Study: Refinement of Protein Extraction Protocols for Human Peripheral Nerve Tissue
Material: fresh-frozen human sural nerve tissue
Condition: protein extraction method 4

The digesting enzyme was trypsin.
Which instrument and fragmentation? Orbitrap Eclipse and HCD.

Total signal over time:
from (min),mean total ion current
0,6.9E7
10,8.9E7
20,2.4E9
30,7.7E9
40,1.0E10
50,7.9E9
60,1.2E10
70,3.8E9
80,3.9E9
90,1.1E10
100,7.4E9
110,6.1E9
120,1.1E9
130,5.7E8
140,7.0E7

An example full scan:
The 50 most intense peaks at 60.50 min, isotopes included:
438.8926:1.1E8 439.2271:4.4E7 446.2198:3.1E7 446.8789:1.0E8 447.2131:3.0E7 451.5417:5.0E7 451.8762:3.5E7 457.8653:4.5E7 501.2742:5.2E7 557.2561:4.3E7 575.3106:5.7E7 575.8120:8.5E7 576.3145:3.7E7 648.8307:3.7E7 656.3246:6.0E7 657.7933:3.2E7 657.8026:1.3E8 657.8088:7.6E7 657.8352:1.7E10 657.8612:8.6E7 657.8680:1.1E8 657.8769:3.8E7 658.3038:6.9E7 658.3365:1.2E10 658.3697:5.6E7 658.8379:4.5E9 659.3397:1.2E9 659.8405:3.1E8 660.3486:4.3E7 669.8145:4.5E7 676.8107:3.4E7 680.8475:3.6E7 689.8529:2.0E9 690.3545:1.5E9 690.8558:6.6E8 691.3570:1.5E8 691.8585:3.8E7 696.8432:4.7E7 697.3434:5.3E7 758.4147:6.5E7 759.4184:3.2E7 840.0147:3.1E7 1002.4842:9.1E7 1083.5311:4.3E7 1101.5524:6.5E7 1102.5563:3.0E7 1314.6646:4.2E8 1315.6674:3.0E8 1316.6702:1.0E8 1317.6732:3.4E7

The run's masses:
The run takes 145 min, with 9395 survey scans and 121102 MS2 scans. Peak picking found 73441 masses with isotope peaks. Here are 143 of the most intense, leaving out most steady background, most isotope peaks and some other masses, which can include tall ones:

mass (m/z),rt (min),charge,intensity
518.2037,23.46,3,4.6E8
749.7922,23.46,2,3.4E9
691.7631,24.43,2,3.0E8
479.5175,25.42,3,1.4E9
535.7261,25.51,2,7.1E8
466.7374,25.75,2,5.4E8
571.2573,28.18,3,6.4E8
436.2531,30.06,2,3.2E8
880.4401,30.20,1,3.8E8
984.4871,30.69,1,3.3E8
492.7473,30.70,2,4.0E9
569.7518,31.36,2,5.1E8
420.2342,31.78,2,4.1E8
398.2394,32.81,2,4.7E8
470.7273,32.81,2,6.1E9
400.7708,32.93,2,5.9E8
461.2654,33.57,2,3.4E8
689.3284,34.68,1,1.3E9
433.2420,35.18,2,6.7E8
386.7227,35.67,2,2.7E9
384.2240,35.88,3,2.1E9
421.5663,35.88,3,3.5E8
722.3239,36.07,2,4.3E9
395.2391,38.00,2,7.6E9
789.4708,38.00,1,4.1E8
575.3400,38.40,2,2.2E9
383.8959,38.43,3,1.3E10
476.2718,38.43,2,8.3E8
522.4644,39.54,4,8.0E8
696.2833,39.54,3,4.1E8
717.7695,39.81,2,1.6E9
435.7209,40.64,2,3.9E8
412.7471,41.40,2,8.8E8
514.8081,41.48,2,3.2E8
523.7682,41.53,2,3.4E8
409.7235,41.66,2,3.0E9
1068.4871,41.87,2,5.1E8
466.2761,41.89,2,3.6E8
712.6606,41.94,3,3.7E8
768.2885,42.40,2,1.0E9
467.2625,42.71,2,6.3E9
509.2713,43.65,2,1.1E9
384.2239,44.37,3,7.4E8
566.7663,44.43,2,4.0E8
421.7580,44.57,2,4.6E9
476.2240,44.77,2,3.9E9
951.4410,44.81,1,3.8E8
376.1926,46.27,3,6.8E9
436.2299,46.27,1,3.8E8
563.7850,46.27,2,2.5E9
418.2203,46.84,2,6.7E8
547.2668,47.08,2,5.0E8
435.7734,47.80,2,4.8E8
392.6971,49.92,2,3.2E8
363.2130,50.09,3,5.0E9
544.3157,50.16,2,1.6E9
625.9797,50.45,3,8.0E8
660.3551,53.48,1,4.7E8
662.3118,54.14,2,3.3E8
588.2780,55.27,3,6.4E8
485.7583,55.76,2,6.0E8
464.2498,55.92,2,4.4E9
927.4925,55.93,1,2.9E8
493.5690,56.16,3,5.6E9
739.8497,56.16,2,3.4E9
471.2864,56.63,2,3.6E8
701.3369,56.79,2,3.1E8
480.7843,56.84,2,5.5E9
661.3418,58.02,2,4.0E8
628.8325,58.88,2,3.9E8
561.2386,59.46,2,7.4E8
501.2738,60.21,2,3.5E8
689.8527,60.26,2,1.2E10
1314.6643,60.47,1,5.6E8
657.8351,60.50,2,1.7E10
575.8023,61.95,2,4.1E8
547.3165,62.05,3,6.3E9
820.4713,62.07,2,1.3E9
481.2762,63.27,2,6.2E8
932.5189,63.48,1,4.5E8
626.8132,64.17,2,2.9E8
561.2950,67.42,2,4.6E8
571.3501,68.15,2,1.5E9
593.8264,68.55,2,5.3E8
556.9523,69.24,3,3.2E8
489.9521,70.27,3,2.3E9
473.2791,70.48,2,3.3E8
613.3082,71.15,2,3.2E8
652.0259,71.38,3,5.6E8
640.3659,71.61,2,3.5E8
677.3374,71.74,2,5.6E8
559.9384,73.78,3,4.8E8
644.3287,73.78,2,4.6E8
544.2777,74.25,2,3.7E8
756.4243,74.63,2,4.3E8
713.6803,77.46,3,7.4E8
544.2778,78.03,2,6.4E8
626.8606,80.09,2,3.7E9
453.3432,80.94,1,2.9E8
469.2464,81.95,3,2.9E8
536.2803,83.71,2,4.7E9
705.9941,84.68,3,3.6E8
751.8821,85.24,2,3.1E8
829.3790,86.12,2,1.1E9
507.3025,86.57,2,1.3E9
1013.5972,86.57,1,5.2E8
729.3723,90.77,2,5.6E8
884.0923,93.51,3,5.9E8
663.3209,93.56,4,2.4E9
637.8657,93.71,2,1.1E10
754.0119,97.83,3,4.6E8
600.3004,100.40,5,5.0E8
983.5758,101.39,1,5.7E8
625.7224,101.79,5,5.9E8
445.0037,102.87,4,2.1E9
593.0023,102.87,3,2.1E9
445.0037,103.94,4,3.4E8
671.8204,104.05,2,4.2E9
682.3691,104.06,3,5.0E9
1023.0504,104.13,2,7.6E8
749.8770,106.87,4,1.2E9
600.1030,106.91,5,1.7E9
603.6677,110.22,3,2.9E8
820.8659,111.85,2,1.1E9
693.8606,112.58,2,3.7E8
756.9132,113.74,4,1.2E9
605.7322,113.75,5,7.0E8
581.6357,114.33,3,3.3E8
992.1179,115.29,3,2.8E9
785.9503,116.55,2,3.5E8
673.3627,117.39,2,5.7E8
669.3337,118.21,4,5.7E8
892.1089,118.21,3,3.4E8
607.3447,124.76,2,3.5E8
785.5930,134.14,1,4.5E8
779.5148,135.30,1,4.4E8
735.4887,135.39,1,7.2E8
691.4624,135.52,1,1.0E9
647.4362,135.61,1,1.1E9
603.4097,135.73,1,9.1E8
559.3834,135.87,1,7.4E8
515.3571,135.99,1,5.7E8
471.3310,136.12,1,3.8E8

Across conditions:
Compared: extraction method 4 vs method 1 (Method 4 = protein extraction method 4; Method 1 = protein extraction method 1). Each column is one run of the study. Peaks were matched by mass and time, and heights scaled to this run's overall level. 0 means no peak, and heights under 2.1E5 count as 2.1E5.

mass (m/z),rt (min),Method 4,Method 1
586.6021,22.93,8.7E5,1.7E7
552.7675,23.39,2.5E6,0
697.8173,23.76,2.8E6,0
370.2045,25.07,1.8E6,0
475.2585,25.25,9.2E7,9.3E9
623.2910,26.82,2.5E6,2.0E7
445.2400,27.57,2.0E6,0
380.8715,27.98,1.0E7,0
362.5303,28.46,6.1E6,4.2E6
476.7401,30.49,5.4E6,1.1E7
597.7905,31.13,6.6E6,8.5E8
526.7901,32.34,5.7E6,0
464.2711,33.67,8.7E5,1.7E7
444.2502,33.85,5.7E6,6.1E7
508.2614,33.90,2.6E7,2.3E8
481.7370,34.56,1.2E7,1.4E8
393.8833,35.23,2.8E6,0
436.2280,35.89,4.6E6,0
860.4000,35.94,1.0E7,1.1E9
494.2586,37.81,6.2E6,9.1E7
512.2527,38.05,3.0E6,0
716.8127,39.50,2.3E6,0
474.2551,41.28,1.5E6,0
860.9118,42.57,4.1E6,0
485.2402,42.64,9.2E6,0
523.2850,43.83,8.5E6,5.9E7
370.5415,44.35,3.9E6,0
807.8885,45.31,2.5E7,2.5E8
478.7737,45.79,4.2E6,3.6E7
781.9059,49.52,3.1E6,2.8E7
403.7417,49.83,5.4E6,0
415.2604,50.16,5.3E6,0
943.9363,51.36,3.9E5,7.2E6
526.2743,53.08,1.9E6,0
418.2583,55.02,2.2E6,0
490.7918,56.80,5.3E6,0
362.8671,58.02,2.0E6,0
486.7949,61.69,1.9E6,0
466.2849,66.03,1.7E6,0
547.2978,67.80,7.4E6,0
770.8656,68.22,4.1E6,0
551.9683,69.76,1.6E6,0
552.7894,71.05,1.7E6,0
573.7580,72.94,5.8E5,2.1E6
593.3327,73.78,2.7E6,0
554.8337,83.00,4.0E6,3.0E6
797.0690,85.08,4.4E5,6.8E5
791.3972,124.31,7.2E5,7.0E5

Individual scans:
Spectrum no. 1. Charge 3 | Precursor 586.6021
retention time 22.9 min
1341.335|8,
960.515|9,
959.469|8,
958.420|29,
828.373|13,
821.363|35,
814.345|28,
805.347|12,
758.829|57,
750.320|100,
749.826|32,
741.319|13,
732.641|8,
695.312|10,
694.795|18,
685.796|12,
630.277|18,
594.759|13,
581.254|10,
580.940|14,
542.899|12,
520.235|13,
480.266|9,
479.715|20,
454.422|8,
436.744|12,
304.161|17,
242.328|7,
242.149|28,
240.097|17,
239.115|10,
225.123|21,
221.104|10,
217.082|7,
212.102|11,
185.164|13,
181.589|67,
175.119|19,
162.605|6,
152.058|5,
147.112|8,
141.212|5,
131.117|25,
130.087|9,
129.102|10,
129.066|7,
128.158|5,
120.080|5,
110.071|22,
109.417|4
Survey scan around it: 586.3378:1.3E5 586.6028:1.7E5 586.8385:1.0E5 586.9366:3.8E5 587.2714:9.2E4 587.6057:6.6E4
Candidates, best first:
- LQQEATEHATESEER [0.99]
Assigned peaks:
y6: 750.32
y13^2+: 758.83
y7: 821.36
y13-H2O^2+: 749.83
y8: 958.42
y14-NH3^2+: 814.35
b2: 242.15
immonium H: 110.07
b2-NH3: 225.12
y8^2+: 479.72
y1: 175.12
y11^2+: 630.28
y12^2+: 694.80
y2: 304.16
y10^2+: 594.76
y4: 520.24
y12-H2O^2+: 685.80
int. ES: 217.08

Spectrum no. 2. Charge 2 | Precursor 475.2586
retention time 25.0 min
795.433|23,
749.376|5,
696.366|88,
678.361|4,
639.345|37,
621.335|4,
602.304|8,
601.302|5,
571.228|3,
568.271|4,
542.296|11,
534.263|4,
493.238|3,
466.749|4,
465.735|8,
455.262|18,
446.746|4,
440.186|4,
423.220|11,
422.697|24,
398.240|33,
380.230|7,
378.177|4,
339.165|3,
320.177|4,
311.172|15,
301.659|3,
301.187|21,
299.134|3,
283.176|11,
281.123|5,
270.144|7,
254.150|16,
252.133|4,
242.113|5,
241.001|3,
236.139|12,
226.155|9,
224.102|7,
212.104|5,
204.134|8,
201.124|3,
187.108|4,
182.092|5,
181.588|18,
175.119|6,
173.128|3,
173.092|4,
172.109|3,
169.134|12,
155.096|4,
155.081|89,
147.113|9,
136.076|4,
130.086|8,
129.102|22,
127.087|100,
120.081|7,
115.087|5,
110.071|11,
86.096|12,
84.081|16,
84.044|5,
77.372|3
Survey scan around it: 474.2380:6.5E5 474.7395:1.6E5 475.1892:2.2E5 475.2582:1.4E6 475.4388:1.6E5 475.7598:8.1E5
Candidates, best first:
- GPVGPSGPPGK [0.99]
Assigned peaks:
a2: 127.09
b2: 155.08
y8: 696.37
y7: 639.35
y4: 398.24
y9: 795.43
y1-H2O: 129.10
y3: 301.19
y5: 455.26
b3: 254.15
immonium K-NH3: 84.08
b4: 311.17
b3-H2O: 236.14
y6: 542.30
y3-H2O: 283.18
a3: 226.16
y1: 147.11
y1-NH3: 130.09
y2: 204.13
int. GPS-H2O: 224.10
y4-H2O: 380.23
int. GPS: 242.11
y7-H2O: 621.34
y2-NH3: 187.11
y10^2+: 446.75
parent-NH3^2+: 466.75
int. GPP: 252.13
b7-H2O: 534.26
y7^2+: 320.18
y8-H2O: 678.36
int. PSGPPG: 493.24
int. PSGP: 339.17
int. GPSG: 299.13

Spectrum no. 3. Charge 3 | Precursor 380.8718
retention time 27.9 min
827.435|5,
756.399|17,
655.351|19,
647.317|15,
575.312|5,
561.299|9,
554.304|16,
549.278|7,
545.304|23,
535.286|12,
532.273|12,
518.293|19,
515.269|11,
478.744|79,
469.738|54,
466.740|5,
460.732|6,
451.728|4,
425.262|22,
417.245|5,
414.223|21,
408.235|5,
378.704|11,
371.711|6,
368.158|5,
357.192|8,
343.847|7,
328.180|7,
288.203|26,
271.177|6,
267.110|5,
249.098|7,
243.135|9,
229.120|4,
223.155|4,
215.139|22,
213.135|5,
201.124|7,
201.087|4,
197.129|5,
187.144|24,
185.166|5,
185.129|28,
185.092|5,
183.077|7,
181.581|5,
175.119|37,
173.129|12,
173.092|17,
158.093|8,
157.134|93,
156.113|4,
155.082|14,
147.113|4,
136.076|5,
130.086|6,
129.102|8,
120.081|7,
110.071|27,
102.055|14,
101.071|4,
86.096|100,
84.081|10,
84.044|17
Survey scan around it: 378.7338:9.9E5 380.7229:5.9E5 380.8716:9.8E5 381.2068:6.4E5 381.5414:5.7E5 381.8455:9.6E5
Candidates, best first:
- ALEATTEHIR [0.99]
Assigned peaks:
immonium L/I: 86.10
a2: 157.13
y8^2+: 478.74
y8-H2O^2+: 469.74
y1: 175.12
b2: 185.13
immonium H: 110.07
y2: 288.20
y3: 425.26
int. LE-CO: 215.14
y7^2+: 414.22
y5: 655.35
y6: 756.40
int. AT: 173.09
immonium E-H2O: 84.04
y4: 554.30
int. AT-H2O: 155.08
immonium E: 102.06
y9^2+: 535.29
y6^2+: 378.70
int. LE: 243.14
y9^3+: 357.19
y1-NH3: 158.09
int. EA-H2O: 183.08
int. EH-H2O: 249.10
y5^2+: 328.18
y2-NH3: 271.18
int. TEH: 368.16
y3^2+: 213.14
y7: 827.44
y3-NH3: 408.24
int. EH: 267.11
int. EA: 201.09

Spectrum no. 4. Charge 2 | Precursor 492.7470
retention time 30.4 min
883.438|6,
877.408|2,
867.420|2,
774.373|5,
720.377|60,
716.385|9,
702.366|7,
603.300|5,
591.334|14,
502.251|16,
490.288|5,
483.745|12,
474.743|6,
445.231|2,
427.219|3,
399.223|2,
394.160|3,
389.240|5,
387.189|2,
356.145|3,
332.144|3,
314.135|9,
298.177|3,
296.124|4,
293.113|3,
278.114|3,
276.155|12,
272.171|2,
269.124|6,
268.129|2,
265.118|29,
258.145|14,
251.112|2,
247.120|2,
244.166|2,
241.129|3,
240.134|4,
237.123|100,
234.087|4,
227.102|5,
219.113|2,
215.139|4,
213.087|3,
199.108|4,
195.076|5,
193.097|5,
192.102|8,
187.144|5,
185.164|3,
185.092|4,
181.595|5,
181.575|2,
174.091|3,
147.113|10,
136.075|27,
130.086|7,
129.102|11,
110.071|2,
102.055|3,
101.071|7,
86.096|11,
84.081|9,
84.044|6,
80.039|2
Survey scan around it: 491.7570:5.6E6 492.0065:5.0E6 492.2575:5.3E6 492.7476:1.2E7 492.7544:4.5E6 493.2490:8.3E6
Candidates, best first:
- TYETTLEK [0.99]
Assigned peaks:
a2: 237.12
y6: 720.38
b2: 265.12
immonium Y: 136.08
y5: 591.33
y2-H2O: 258.15
parent-H2O^2+: 483.75
y2: 276.16
y1-H2O: 129.10
immonium L/I: 86.10
y1: 147.11
int. ETT-H2O: 314.14
immonium K-NH3: 84.08
y6-H2O: 702.37
y1-NH3: 130.09
immonium E-H2O: 84.04
y7: 883.44
y3: 389.24
y4: 490.29
int. TL-CO: 187.14
int. TL: 215.14
b3: 394.16
int. YE: 293.11
int. ETT: 332.14
immonium E: 102.06
int. ETTL: 445.23

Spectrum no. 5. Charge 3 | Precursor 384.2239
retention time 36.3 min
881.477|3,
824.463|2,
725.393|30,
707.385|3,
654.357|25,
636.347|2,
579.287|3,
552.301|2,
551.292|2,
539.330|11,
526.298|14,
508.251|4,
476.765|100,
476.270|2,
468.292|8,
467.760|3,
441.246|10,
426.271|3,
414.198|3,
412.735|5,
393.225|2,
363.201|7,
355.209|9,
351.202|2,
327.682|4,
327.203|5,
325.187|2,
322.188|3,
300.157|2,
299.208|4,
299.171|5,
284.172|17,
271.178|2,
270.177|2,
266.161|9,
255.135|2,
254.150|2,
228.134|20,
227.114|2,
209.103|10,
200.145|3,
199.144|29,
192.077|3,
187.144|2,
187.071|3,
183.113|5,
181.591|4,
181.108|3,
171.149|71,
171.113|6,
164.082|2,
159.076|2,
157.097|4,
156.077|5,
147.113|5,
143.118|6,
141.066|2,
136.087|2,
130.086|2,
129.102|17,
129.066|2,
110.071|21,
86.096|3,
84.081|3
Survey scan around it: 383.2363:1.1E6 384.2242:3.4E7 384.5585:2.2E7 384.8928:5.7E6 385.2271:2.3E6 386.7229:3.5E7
Candidates, best first:
- ALGSLPSGLAHK [0.90]
Assigned peaks:
immonium H: 110.07
y2: 284.17
y1-H2O: 129.10
y3: 355.21
y2-H2O: 266.16
y4: 468.29
y1: 147.11
immonium K-NH3: 84.08
immonium L/I: 86.10
y1-NH3: 130.09

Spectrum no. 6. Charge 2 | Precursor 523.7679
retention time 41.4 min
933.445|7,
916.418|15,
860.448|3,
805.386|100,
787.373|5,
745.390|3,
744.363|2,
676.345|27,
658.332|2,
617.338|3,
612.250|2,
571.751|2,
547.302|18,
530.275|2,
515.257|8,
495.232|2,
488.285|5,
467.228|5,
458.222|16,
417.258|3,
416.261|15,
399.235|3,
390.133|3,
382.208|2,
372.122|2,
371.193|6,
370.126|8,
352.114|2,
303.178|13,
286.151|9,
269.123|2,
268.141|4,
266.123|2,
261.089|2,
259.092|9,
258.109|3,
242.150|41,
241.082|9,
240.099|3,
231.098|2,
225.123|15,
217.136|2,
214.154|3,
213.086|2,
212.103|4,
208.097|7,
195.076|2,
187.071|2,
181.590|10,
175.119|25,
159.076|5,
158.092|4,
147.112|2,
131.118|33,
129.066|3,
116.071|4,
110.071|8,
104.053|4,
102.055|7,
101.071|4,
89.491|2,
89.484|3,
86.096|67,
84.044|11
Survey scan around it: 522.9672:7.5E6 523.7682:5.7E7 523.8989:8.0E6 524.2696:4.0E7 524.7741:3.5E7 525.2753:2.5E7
Candidates, best first:
- LQEEMLQR [0.99]
Assigned peaks:
y6: 805.39
immonium L/I: 86.10
b2: 242.15
y5: 676.35
y1: 175.12
y4: 547.30
y7-H2O^2+: 458.22
y7-NH3: 916.42
b2-NH3: 225.12
y3: 416.26
y2: 303.18
immonium E-H2O: 84.04
int. EE: 259.09
y2-NH3: 286.15
int. EE-H2O: 241.08
parent-NH3^2+: 515.26
immonium E: 102.06
y7: 933.45
b3: 371.19
y6-H2O: 787.37
y7^2+: 467.23
y1-NH3: 158.09
immonium Q: 101.07
immonium M: 104.05
int. EEM: 390.13
y3-NH3: 399.24
a2: 214.15
int. QE-H2O: 240.10
int. QE: 258.11
y5-H2O: 658.33
int. EM: 261.09
y4-NH3: 530.28
b6: 744.36
int. EEM-H2O: 372.12
int. EE-CO: 231.10

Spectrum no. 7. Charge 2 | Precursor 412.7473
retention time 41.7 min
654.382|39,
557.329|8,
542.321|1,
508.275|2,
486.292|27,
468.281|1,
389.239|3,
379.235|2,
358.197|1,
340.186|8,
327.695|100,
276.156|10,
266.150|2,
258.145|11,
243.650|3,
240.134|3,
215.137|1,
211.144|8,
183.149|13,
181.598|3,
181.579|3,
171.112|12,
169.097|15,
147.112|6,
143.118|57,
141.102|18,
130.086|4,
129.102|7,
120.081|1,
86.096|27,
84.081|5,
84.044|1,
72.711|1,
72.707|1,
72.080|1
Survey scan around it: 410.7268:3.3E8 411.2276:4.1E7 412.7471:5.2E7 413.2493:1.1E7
Candidates, best first:
- GLPAPIEK [0.99]
Assigned peaks:
y6^2+: 327.70
a2: 143.12
y6: 654.38
y4: 486.29
immonium L/I: 86.10
int. PA-CO: 141.10
int. PA: 169.10
int. LP-CO: 183.15
b2: 171.11
y2-H2O: 258.15
y2: 276.16
int. PIE: 340.19
y5: 557.33
int. LP: 211.14
y1-H2O: 129.10
y1: 147.11
immonium K-NH3: 84.08
y1-NH3: 130.09
y3: 389.24
y4^2+: 243.65
int. LPAP: 379.24
int. PAP: 266.15
int. PAPIE: 508.28
y4-H2O: 468.28
immonium E-H2O: 84.04

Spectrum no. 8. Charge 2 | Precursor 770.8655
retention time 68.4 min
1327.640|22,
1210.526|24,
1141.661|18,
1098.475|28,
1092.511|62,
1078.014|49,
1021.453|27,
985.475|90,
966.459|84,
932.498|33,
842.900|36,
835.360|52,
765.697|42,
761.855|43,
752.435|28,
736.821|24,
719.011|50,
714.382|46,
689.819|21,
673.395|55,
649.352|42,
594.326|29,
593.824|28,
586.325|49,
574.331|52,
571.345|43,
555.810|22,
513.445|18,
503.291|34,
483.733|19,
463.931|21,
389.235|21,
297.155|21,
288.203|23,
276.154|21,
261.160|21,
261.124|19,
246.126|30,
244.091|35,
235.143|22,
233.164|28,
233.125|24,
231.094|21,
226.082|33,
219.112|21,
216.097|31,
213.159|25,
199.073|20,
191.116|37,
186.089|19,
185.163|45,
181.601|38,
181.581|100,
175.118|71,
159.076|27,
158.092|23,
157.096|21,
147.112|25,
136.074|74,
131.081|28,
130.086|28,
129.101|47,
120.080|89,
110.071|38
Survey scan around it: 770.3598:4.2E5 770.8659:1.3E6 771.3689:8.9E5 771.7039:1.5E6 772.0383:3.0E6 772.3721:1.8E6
Candidates, best first:
- AFTEC(cam)C(cam)VVASQLR [0.99]
Assigned peaks:
immonium F: 120.08
y1: 175.12
y9: 1092.51
y6: 673.40
y5: 574.33
parent-H2O^2+: 761.86
a2: 191.12
y4: 503.29
y8: 932.50
y2: 288.20
y1-NH3: 158.09
b2: 219.11

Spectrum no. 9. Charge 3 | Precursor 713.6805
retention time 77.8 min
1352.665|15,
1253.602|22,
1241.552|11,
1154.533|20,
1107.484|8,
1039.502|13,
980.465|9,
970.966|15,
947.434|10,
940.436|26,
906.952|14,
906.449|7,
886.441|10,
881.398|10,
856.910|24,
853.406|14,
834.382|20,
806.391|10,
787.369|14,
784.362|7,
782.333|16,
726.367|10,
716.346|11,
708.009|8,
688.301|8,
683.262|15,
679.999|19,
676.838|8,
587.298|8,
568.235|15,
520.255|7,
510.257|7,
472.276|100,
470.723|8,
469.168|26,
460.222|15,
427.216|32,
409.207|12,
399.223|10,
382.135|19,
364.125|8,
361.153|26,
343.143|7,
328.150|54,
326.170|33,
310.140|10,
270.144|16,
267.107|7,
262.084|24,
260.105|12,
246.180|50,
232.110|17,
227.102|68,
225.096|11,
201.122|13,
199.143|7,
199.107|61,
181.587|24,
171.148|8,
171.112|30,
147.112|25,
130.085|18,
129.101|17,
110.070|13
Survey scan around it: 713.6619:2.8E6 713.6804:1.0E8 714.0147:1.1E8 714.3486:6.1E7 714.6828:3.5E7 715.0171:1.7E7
Candidates, best first:
- TPEVTC(cam)VVVDVSHEDPEVK [0.99]
Assigned peaks:
y4: 472.28
int. PE: 227.10
b2: 199.11
b3: 328.15
y2: 246.18
int. PEV: 326.17
b4: 427.22
a2: 171.11
y8: 940.44
int. SHED: 469.17
int. VTC(cam): 361.15
y1: 147.11
y15^2+: 856.91
int. TC(cam): 262.08
y11: 1253.60
y10: 1154.53
b15^2+: 834.38
int. HED: 382.14
y18^3+: 680.00
y1-NH3: 130.09
int. C(cam)V-CO: 232.11
y1-H2O: 129.10
int. VTC(cam)V: 460.22
y17^2+: 970.97
y12: 1352.67
y16^2+ M+1: 906.95
y7: 853.41
b7: 787.37
immonium H: 110.07
y9: 1039.50
int. VT: 201.12
int. C(cam)V: 260.11
b4-H2O: 409.21
y6: 716.35
int. SH: 225.10
a4: 399.22
y14^2+: 806.39
b17^2+: 947.43
b3-H2O: 310.14
y13^2+: 726.37
b8: 886.44
b6: 688.30
y12^2+: 676.84
int. HED-H2O: 364.13
y8^2+: 470.72
parent-NH3^3+: 708.01
y5: 587.30
int. VV-CO: 171.15
y16^2+: 906.45
int. HE: 267.11
y9^2+: 520.26
int. VV: 199.14
b5-H2O: 510.26
int. VTC(cam)-H2O: 343.14

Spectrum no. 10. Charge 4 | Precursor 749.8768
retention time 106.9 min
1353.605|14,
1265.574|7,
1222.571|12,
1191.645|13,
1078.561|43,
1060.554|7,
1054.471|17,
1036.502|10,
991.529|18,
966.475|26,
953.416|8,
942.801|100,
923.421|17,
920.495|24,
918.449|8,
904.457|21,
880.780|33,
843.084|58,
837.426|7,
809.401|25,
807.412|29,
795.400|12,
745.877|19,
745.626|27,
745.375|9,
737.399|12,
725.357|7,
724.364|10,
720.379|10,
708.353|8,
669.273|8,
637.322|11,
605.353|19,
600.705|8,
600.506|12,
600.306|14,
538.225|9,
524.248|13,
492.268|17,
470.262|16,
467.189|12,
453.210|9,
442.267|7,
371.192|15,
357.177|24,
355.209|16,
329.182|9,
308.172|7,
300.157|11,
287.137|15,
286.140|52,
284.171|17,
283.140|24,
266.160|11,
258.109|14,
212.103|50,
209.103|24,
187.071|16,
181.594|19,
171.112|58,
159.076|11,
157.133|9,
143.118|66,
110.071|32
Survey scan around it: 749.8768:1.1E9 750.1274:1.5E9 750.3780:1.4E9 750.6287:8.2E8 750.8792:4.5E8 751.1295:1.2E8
Candidates, best first:
- VADALTNAVAHVDDMPNALSALSDLHAHK [0.99]
Assigned peaks:
y27^3+: 942.80
a2: 143.12
y24^3+: 843.08
b2: 171.11
b3: 286.14
int. PN: 212.10
y10: 1078.56
y25^3+: 880.78
immonium H: 110.07
y7: 807.41
parent-NH3^4+: 745.63
y28^3+: 966.48
y23^3+: 809.40
b4: 357.18
int. PNA: 283.14
int. AH: 209.10
y8: 920.50
y26^3+: 904.46
y5: 605.35
parent-NH3^4+ M+1: 745.88
y9: 991.53
y2: 284.17
y4: 492.27
b5: 470.26
y3: 355.21
int. AD: 187.07
int. TNA: 287.14
int. ADAL: 371.19
int. ADA: 258.11
y11: 1191.65
int. HVDD: 467.19
y14^2+: 737.40
y2-H2O: 266.16
int. DAL: 300.16
int. SA: 159.08
y6: 720.38
parent-H2O^4+: 745.38
a4: 329.18
int. SDLH: 453.21
y10-H2O: 1060.55
a5: 442.27
int. VAH: 308.17

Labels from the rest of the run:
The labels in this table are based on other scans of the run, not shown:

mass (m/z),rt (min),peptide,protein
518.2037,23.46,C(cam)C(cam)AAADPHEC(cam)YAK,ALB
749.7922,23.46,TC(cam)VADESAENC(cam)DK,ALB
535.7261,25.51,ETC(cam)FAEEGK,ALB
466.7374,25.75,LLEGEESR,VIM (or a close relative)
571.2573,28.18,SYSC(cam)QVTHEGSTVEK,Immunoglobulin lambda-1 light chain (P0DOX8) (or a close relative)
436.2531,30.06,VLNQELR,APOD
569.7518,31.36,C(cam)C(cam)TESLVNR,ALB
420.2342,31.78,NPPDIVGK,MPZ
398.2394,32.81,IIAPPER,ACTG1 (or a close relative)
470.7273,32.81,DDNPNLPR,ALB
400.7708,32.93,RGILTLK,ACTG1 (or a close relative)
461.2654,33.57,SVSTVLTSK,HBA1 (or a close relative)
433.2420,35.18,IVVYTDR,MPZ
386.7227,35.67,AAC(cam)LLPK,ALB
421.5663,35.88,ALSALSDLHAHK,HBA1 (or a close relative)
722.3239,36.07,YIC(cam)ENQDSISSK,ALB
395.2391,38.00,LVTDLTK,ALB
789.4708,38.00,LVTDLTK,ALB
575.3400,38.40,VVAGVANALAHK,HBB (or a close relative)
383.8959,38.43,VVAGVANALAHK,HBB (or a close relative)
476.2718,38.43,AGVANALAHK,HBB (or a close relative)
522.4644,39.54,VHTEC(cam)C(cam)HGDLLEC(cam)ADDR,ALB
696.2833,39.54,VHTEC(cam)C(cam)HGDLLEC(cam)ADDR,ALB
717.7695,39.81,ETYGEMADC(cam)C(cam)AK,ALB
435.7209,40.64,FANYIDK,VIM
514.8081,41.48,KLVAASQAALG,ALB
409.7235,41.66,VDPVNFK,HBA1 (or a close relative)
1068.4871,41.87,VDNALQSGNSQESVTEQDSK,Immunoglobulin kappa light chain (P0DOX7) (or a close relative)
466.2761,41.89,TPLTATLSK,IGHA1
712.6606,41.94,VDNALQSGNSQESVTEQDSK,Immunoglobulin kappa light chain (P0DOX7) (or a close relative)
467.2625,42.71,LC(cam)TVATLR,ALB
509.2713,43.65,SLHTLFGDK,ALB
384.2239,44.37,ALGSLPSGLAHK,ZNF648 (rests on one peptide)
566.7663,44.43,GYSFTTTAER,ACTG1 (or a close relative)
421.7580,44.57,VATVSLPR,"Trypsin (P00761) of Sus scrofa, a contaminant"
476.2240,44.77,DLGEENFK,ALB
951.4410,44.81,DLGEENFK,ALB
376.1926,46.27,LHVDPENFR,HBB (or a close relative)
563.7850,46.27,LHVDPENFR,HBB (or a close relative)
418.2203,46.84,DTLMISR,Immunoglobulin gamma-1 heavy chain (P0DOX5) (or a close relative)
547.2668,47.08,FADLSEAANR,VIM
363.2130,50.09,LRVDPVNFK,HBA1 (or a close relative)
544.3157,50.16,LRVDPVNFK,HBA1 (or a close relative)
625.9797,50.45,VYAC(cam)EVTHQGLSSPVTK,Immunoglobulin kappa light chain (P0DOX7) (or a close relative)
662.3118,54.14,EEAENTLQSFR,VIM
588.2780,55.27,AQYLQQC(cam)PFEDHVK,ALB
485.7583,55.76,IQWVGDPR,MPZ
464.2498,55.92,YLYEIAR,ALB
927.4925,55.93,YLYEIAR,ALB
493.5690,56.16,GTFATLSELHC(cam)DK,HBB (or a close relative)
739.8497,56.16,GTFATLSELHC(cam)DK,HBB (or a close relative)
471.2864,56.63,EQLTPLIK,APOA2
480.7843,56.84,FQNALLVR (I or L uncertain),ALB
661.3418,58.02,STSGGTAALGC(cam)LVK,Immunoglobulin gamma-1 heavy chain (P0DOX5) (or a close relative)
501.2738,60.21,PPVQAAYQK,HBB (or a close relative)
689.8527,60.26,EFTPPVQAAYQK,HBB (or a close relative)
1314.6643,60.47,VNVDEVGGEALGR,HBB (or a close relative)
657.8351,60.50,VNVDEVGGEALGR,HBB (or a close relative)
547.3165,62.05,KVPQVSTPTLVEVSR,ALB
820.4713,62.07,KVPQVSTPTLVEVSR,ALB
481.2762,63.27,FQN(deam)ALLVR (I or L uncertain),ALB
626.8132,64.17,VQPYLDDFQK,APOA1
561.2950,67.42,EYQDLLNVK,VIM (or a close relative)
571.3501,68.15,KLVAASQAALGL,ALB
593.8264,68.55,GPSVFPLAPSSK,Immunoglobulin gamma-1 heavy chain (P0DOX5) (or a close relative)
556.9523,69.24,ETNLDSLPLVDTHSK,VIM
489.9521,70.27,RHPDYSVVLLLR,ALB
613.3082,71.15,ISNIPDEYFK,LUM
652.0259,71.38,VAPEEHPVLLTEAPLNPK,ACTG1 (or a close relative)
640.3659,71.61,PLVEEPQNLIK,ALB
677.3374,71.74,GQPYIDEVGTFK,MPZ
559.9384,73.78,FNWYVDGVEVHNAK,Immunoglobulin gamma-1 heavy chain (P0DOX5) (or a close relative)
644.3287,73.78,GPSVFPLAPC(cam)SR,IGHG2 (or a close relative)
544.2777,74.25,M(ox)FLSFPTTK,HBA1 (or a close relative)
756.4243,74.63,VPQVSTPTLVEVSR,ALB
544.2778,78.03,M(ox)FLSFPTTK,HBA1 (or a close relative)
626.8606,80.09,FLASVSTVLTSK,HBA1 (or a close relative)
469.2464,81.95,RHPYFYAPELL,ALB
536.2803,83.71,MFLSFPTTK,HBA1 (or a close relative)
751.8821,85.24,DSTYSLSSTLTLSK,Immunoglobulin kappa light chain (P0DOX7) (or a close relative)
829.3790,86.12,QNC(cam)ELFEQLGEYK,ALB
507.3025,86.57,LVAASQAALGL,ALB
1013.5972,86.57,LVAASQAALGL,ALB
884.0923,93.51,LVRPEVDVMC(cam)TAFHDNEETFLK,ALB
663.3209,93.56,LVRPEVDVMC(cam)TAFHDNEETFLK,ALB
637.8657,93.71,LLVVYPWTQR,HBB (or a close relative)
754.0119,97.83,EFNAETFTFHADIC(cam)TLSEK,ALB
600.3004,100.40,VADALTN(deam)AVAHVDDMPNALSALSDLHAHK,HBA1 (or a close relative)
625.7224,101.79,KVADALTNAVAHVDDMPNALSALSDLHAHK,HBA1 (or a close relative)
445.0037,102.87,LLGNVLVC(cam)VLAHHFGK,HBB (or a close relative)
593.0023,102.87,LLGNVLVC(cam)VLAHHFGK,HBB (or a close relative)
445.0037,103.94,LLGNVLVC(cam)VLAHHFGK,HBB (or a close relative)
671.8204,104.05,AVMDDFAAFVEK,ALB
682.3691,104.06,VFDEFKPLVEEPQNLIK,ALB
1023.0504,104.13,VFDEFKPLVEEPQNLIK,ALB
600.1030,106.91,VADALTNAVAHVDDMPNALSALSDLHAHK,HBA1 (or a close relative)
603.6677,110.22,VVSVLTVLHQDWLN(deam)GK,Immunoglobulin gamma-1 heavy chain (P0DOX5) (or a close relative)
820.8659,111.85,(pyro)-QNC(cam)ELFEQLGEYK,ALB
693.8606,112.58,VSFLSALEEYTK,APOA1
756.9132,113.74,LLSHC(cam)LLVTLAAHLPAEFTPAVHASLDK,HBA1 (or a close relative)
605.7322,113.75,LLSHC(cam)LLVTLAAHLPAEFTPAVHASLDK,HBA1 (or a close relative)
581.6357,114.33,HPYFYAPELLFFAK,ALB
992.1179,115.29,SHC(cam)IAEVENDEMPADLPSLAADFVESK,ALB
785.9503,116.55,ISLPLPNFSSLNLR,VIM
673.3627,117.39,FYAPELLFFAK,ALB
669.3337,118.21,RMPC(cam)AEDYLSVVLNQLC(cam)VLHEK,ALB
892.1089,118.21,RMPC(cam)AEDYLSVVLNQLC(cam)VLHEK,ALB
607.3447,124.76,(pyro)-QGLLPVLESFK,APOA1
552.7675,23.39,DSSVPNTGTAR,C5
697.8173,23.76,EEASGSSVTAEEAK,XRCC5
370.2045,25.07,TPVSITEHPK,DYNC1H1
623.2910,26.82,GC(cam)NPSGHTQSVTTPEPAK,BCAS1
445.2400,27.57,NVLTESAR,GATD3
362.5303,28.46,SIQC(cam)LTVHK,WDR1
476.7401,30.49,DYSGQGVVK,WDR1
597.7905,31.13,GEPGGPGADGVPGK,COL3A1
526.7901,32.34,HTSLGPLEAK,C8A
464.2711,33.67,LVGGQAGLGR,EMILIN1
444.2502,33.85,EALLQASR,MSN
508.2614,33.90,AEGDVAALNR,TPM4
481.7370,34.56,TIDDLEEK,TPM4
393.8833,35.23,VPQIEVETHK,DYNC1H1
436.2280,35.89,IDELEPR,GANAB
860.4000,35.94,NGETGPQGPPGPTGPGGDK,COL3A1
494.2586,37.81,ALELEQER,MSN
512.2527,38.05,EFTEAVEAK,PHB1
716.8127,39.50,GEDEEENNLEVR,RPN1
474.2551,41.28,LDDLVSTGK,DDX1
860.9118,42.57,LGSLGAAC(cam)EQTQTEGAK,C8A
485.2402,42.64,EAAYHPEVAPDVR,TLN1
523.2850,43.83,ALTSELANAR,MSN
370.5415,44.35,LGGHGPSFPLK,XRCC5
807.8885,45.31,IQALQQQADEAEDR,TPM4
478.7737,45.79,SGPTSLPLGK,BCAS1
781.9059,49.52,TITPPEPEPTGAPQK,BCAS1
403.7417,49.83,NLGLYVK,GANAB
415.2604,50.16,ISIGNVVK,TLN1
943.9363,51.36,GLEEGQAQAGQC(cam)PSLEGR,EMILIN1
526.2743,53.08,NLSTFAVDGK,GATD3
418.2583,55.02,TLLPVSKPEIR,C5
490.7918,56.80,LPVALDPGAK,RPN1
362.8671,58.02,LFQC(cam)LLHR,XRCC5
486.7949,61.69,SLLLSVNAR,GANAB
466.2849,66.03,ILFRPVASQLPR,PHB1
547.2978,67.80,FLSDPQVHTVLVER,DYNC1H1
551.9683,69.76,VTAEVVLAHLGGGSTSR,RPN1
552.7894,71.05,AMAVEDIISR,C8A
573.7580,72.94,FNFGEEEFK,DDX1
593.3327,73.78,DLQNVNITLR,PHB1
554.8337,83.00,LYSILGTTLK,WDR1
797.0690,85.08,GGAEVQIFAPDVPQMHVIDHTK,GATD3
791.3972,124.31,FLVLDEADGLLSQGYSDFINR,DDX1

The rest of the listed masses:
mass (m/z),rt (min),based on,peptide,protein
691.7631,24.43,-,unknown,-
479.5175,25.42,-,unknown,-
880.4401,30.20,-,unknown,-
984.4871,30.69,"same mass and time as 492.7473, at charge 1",TYETTLEK,ALB
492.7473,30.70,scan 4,TYETTLEK,ALB
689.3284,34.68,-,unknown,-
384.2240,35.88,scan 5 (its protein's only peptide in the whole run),ALGSLPSGLAHK,ZNF648 (rests on one peptide)
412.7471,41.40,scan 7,GLPAPIEK,IGHG2 (or a close relative)
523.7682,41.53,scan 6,LQEEMLQR,VIM
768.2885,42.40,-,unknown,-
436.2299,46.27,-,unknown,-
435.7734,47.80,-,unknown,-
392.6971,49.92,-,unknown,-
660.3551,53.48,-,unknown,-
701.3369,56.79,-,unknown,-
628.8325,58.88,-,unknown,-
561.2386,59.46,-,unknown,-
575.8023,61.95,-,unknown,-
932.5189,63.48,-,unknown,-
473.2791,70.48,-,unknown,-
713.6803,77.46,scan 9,TPEVTC(cam)VVVDVSHEDPEVK,Immunoglobulin gamma-1 heavy chain (P0DOX5) (or a close relative)
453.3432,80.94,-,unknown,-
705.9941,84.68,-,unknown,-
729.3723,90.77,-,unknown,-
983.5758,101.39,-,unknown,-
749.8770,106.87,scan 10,VADALTNAVAHVDDMPNALSALSDLHAHK,HBA1 (or a close relative)
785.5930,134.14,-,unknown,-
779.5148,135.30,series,"likely a PEG-type polymer or detergent, one of a series 44.026 Da apart in neutral mass",-
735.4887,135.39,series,"likely a PEG-type polymer or detergent, one of a series 44.026 Da apart in neutral mass",-
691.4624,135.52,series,"likely a PEG-type polymer or detergent, one of a series 44.026 Da apart in neutral mass",-
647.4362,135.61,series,"likely a PEG-type polymer or detergent, one of a series 44.026 Da apart in neutral mass",-
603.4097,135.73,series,"likely a PEG-type polymer or detergent, one of a series 44.026 Da apart in neutral mass",-
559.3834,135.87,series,"likely a PEG-type polymer or detergent, one of a series 44.026 Da apart in neutral mass",-
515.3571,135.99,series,"likely a PEG-type polymer or detergent, one of a series 44.026 Da apart in neutral mass",-
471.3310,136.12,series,"likely a PEG-type polymer or detergent, one of a series 44.026 Da apart in neutral mass",-
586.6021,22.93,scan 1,LQQEATEHATESEER,EMILIN1
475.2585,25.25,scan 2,GPVGPSGPPGK,COL3A1
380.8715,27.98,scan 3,ALEATTEHIR,TLN1
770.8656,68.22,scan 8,AFTEC(cam)C(cam)VVASQLR,C5

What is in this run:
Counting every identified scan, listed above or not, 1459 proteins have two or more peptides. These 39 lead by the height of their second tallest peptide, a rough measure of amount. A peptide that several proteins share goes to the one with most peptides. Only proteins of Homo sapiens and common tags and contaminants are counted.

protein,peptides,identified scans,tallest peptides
"Hemoglobin subunit beta (HBB, P68871)",78,807,1.7E10 1.3E10 1.2E10
"Albumin (ALB, P02768)",248,1388,7.6E9 6.3E9 6.3E9
"Hemoglobin subunit alpha (HBA1, P69905)",96,713,9.7E9 5.0E9 4.7E9
Immunoglobulin gamma-1 heavy chain (P0DOX5),51,163,1.3E9 7.4E8 6.7E8
"Myelin protein P0 (MPZ, P25189)",29,90,6.7E8 6.0E8 5.6E8
"Actin, cytoplasmic 2 (ACTG1, P63261)",46,241,7.5E8 5.9E8 5.6E8
Immunoglobulin kappa light chain (P0DOX7),22,120,8.0E8 5.1E8 3.1E8
"Vimentin (VIM, P08670)",79,315,5.4E8 5.0E8 4.6E8
"Immunoglobulin heavy constant gamma 2 (IGHG2, P01859)",24,95,8.8E8 4.6E8 2.3E8
"Apolipoprotein A-I (APOA1, P02647)",38,112,4.7E8 3.7E8 3.5E8
"Lumican (LUM, P51884)",29,91,3.2E8 2.9E8 2.4E8
"Hemoglobin subunit delta (HBD, P02042)",10,58,2.9E8 2.6E8 2.0E8
"Protease 1 (P15636, Achromobacter lyticus), a common contaminant",30,72,2.7E8 2.5E8 8.3E7
"Myelin P2 protein (PMP2, P02689)",11,37,2.5E8 2.4E8 2.3E8
Immunoglobulin lambda-1 light chain (P0DOX8) (or a close relative),19,58,6.4E8 2.1E8 7.7E7
"Alpha-1-antitrypsin (SERPINA1, P01009)",46,140,2.7E8 2.0E8 2.0E8
"Apolipoprotein D (APOD, P05090)",11,51,3.2E8 1.9E8 1.8E8
"Serotransferrin (TF, P02787)",55,147,2.1E8 1.6E8 1.5E8
"Immunoglobulin heavy constant gamma 4 (IGHG4, P01861)",13,67,2.3E8 1.4E8 5.7E7
"Alpha-2-macroglobulin (A2M, P01023)",97,233,1.7E8 1.3E8 8.4E7
"Collagen alpha-1(I) chain (COL1A1, P02452)",43,90,1.3E8 1.2E8 9.7E7
"Trypsin (P00761, Sus scrofa), a common contaminant",16,41,4.6E9 1.2E8 5.7E7
"Protein S100-A6 (S100A6, P06703)",10,23,2.4E8 1.2E8 1.3E7
"Prolargin (PRELP, P51888)",32,82,1.2E8 1.1E8 9.7E7
"Carbonic anhydrase 1 (CA1, P00915)",19,55,1.1E8 1.1E8 1.1E8
"Histone H3.3 (H3-3A, P84243)",7,13,1.4E8 1.1E8 7.0E6
"Histone H2AX (H2AX, P16104) (or a close relative)",7,11,2.0E8 1.0E8 9.8E7
"Tubulin alpha-1A chain (TUBA1A, Q71U36) (or a close relative)",30,92,1.5E8 9.4E7 8.3E7
"Collagen alpha-3(VI) chain (COL6A3, P12111)",121,220,1.3E8 9.3E7 5.2E7
"Collagen alpha-2(I) chain (COL1A2, P08123)",28,44,1.0E8 9.3E7 7.4E7
"Collagen alpha-1(III) chain (COL3A1, P02461)",34,70,1.1E8 9.2E7 7.4E7
"Neuroblast differentiation-associated protein AHNAK (AHNAK, Q09666)",221,296,1.0E8 9.1E7 8.4E7
"Immunoglobulin heavy constant alpha 1 (IGHA1, P01876)",23,72,3.6E8 9.1E7 7.7E7
"Peroxiredoxin-2 (PRDX2, P32119)",15,26,1.1E8 8.7E7 7.0E7
"Apolipoprotein A-II (APOA2, P02652)",16,25,3.6E8 8.7E7 1.2E7
"Glyceraldehyde-3-phosphate dehydrogenase (GAPDH, P04406)",29,77,8.8E7 8.6E7 6.5E7
"Galectin-1 (LGALS1, P09382)",12,39,1.1E8 8.2E7 5.9E7
"Gelsolin (GSN, P06396)",41,74,1.5E8 8.1E7 7.1E7
"Fibrinogen beta chain (FGB, P02675)",39,93,9.9E7 7.7E7 5.5E7

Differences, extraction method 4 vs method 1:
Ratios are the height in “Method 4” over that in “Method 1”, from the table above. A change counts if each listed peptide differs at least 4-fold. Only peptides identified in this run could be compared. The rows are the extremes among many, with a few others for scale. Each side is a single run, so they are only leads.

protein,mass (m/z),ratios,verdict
"Talin-1 (TLN1, Q9Y490)","380.8715, 485.2402, 415.2604","over 48, over 44, over 25","higher in Method 4, not detected in Method 1"
"Neutral alpha-glucosidase AB (GANAB, Q14697)","403.7417, 436.2280, 486.7949","over 26, over 22, over 9","higher in Method 4, not detected in Method 1"
"Complement component C8 alpha chain (C8A, P07357)","526.7901, 860.9118, 552.7894","over 27, over 20, over 8.1","higher in Method 4, not detected in Method 1"
"X-ray repair cross-complementing protein 5 (XRCC5, P13010)","370.5415, 697.8173, 362.8671","over 19, over 13, over 9.5","higher in Method 4, not detected in Method 1"
"Cytoplasmic dynein 1 heavy chain 1 (DYNC1H1, Q14204)","547.2978, 393.8833, 370.2045","over 35, over 13, over 8.6","higher in Method 4, not detected in Method 1"
"Prohibitin 1 (PHB1, P35232)","512.2527, 593.3327, 466.2849","over 14, over 13, over 8.1","higher in Method 4, not detected in Method 1"
"Complement C5 (C5, P01031)","770.8656, 552.7675, 418.2583","over 20, over 12, over 10","higher in Method 4, not detected in Method 1"
"Dolichyl-diphosphooligosaccharide--protein glycosyltransferase subunit 1 (RPN1, P04843)","490.7918, 716.8127, 551.9683","over 25, over 11, over 7.6","higher in Method 4, not detected in Method 1"
"Glutamine amidotransferase-like class 1 domain-containing protein 3, mitochondrial (GATD3, P0DPI2)","445.2400, 526.2743, 797.0690","over 9.5, over 9, 0.65",no clear change
"WD repeat-containing protein 1 (WDR1, O75083)","362.5303, 476.7401, 554.8337","1.45, 0.49, 1.3",no clear change
"ATP-dependent RNA helicase DDX1 (DDX1, Q92499)","474.2551, 791.3972, 573.7580","over 7.1, 1, 0.28",no clear change
"Breast carcinoma-amplified sequence 1 (BCAS1, O75363)","478.7737, 781.9059, 623.2910","0.12, 0.11, 0.12",lower in Method 4
"Tropomyosin alpha-4 chain (TPM4, P67936)","508.2614, 807.8885, 481.7370","0.11, 0.1, 0.086",lower in Method 4
"Moesin (MSN, P26038)","523.2850, 494.2586, 444.2502","0.14, 0.068, 0.093",lower in Method 4
"EMILIN-1 (EMILIN1, Q9Y6C2)","586.6021, 464.2711, 943.9363","0.051, 0.051, 0.054",lower in Method 4
"Collagen alpha-1(III) chain (COL3A1, P02461)","475.2585, 860.4000, 597.7905","0.0099, 0.0091, 0.0078",lower in Method 4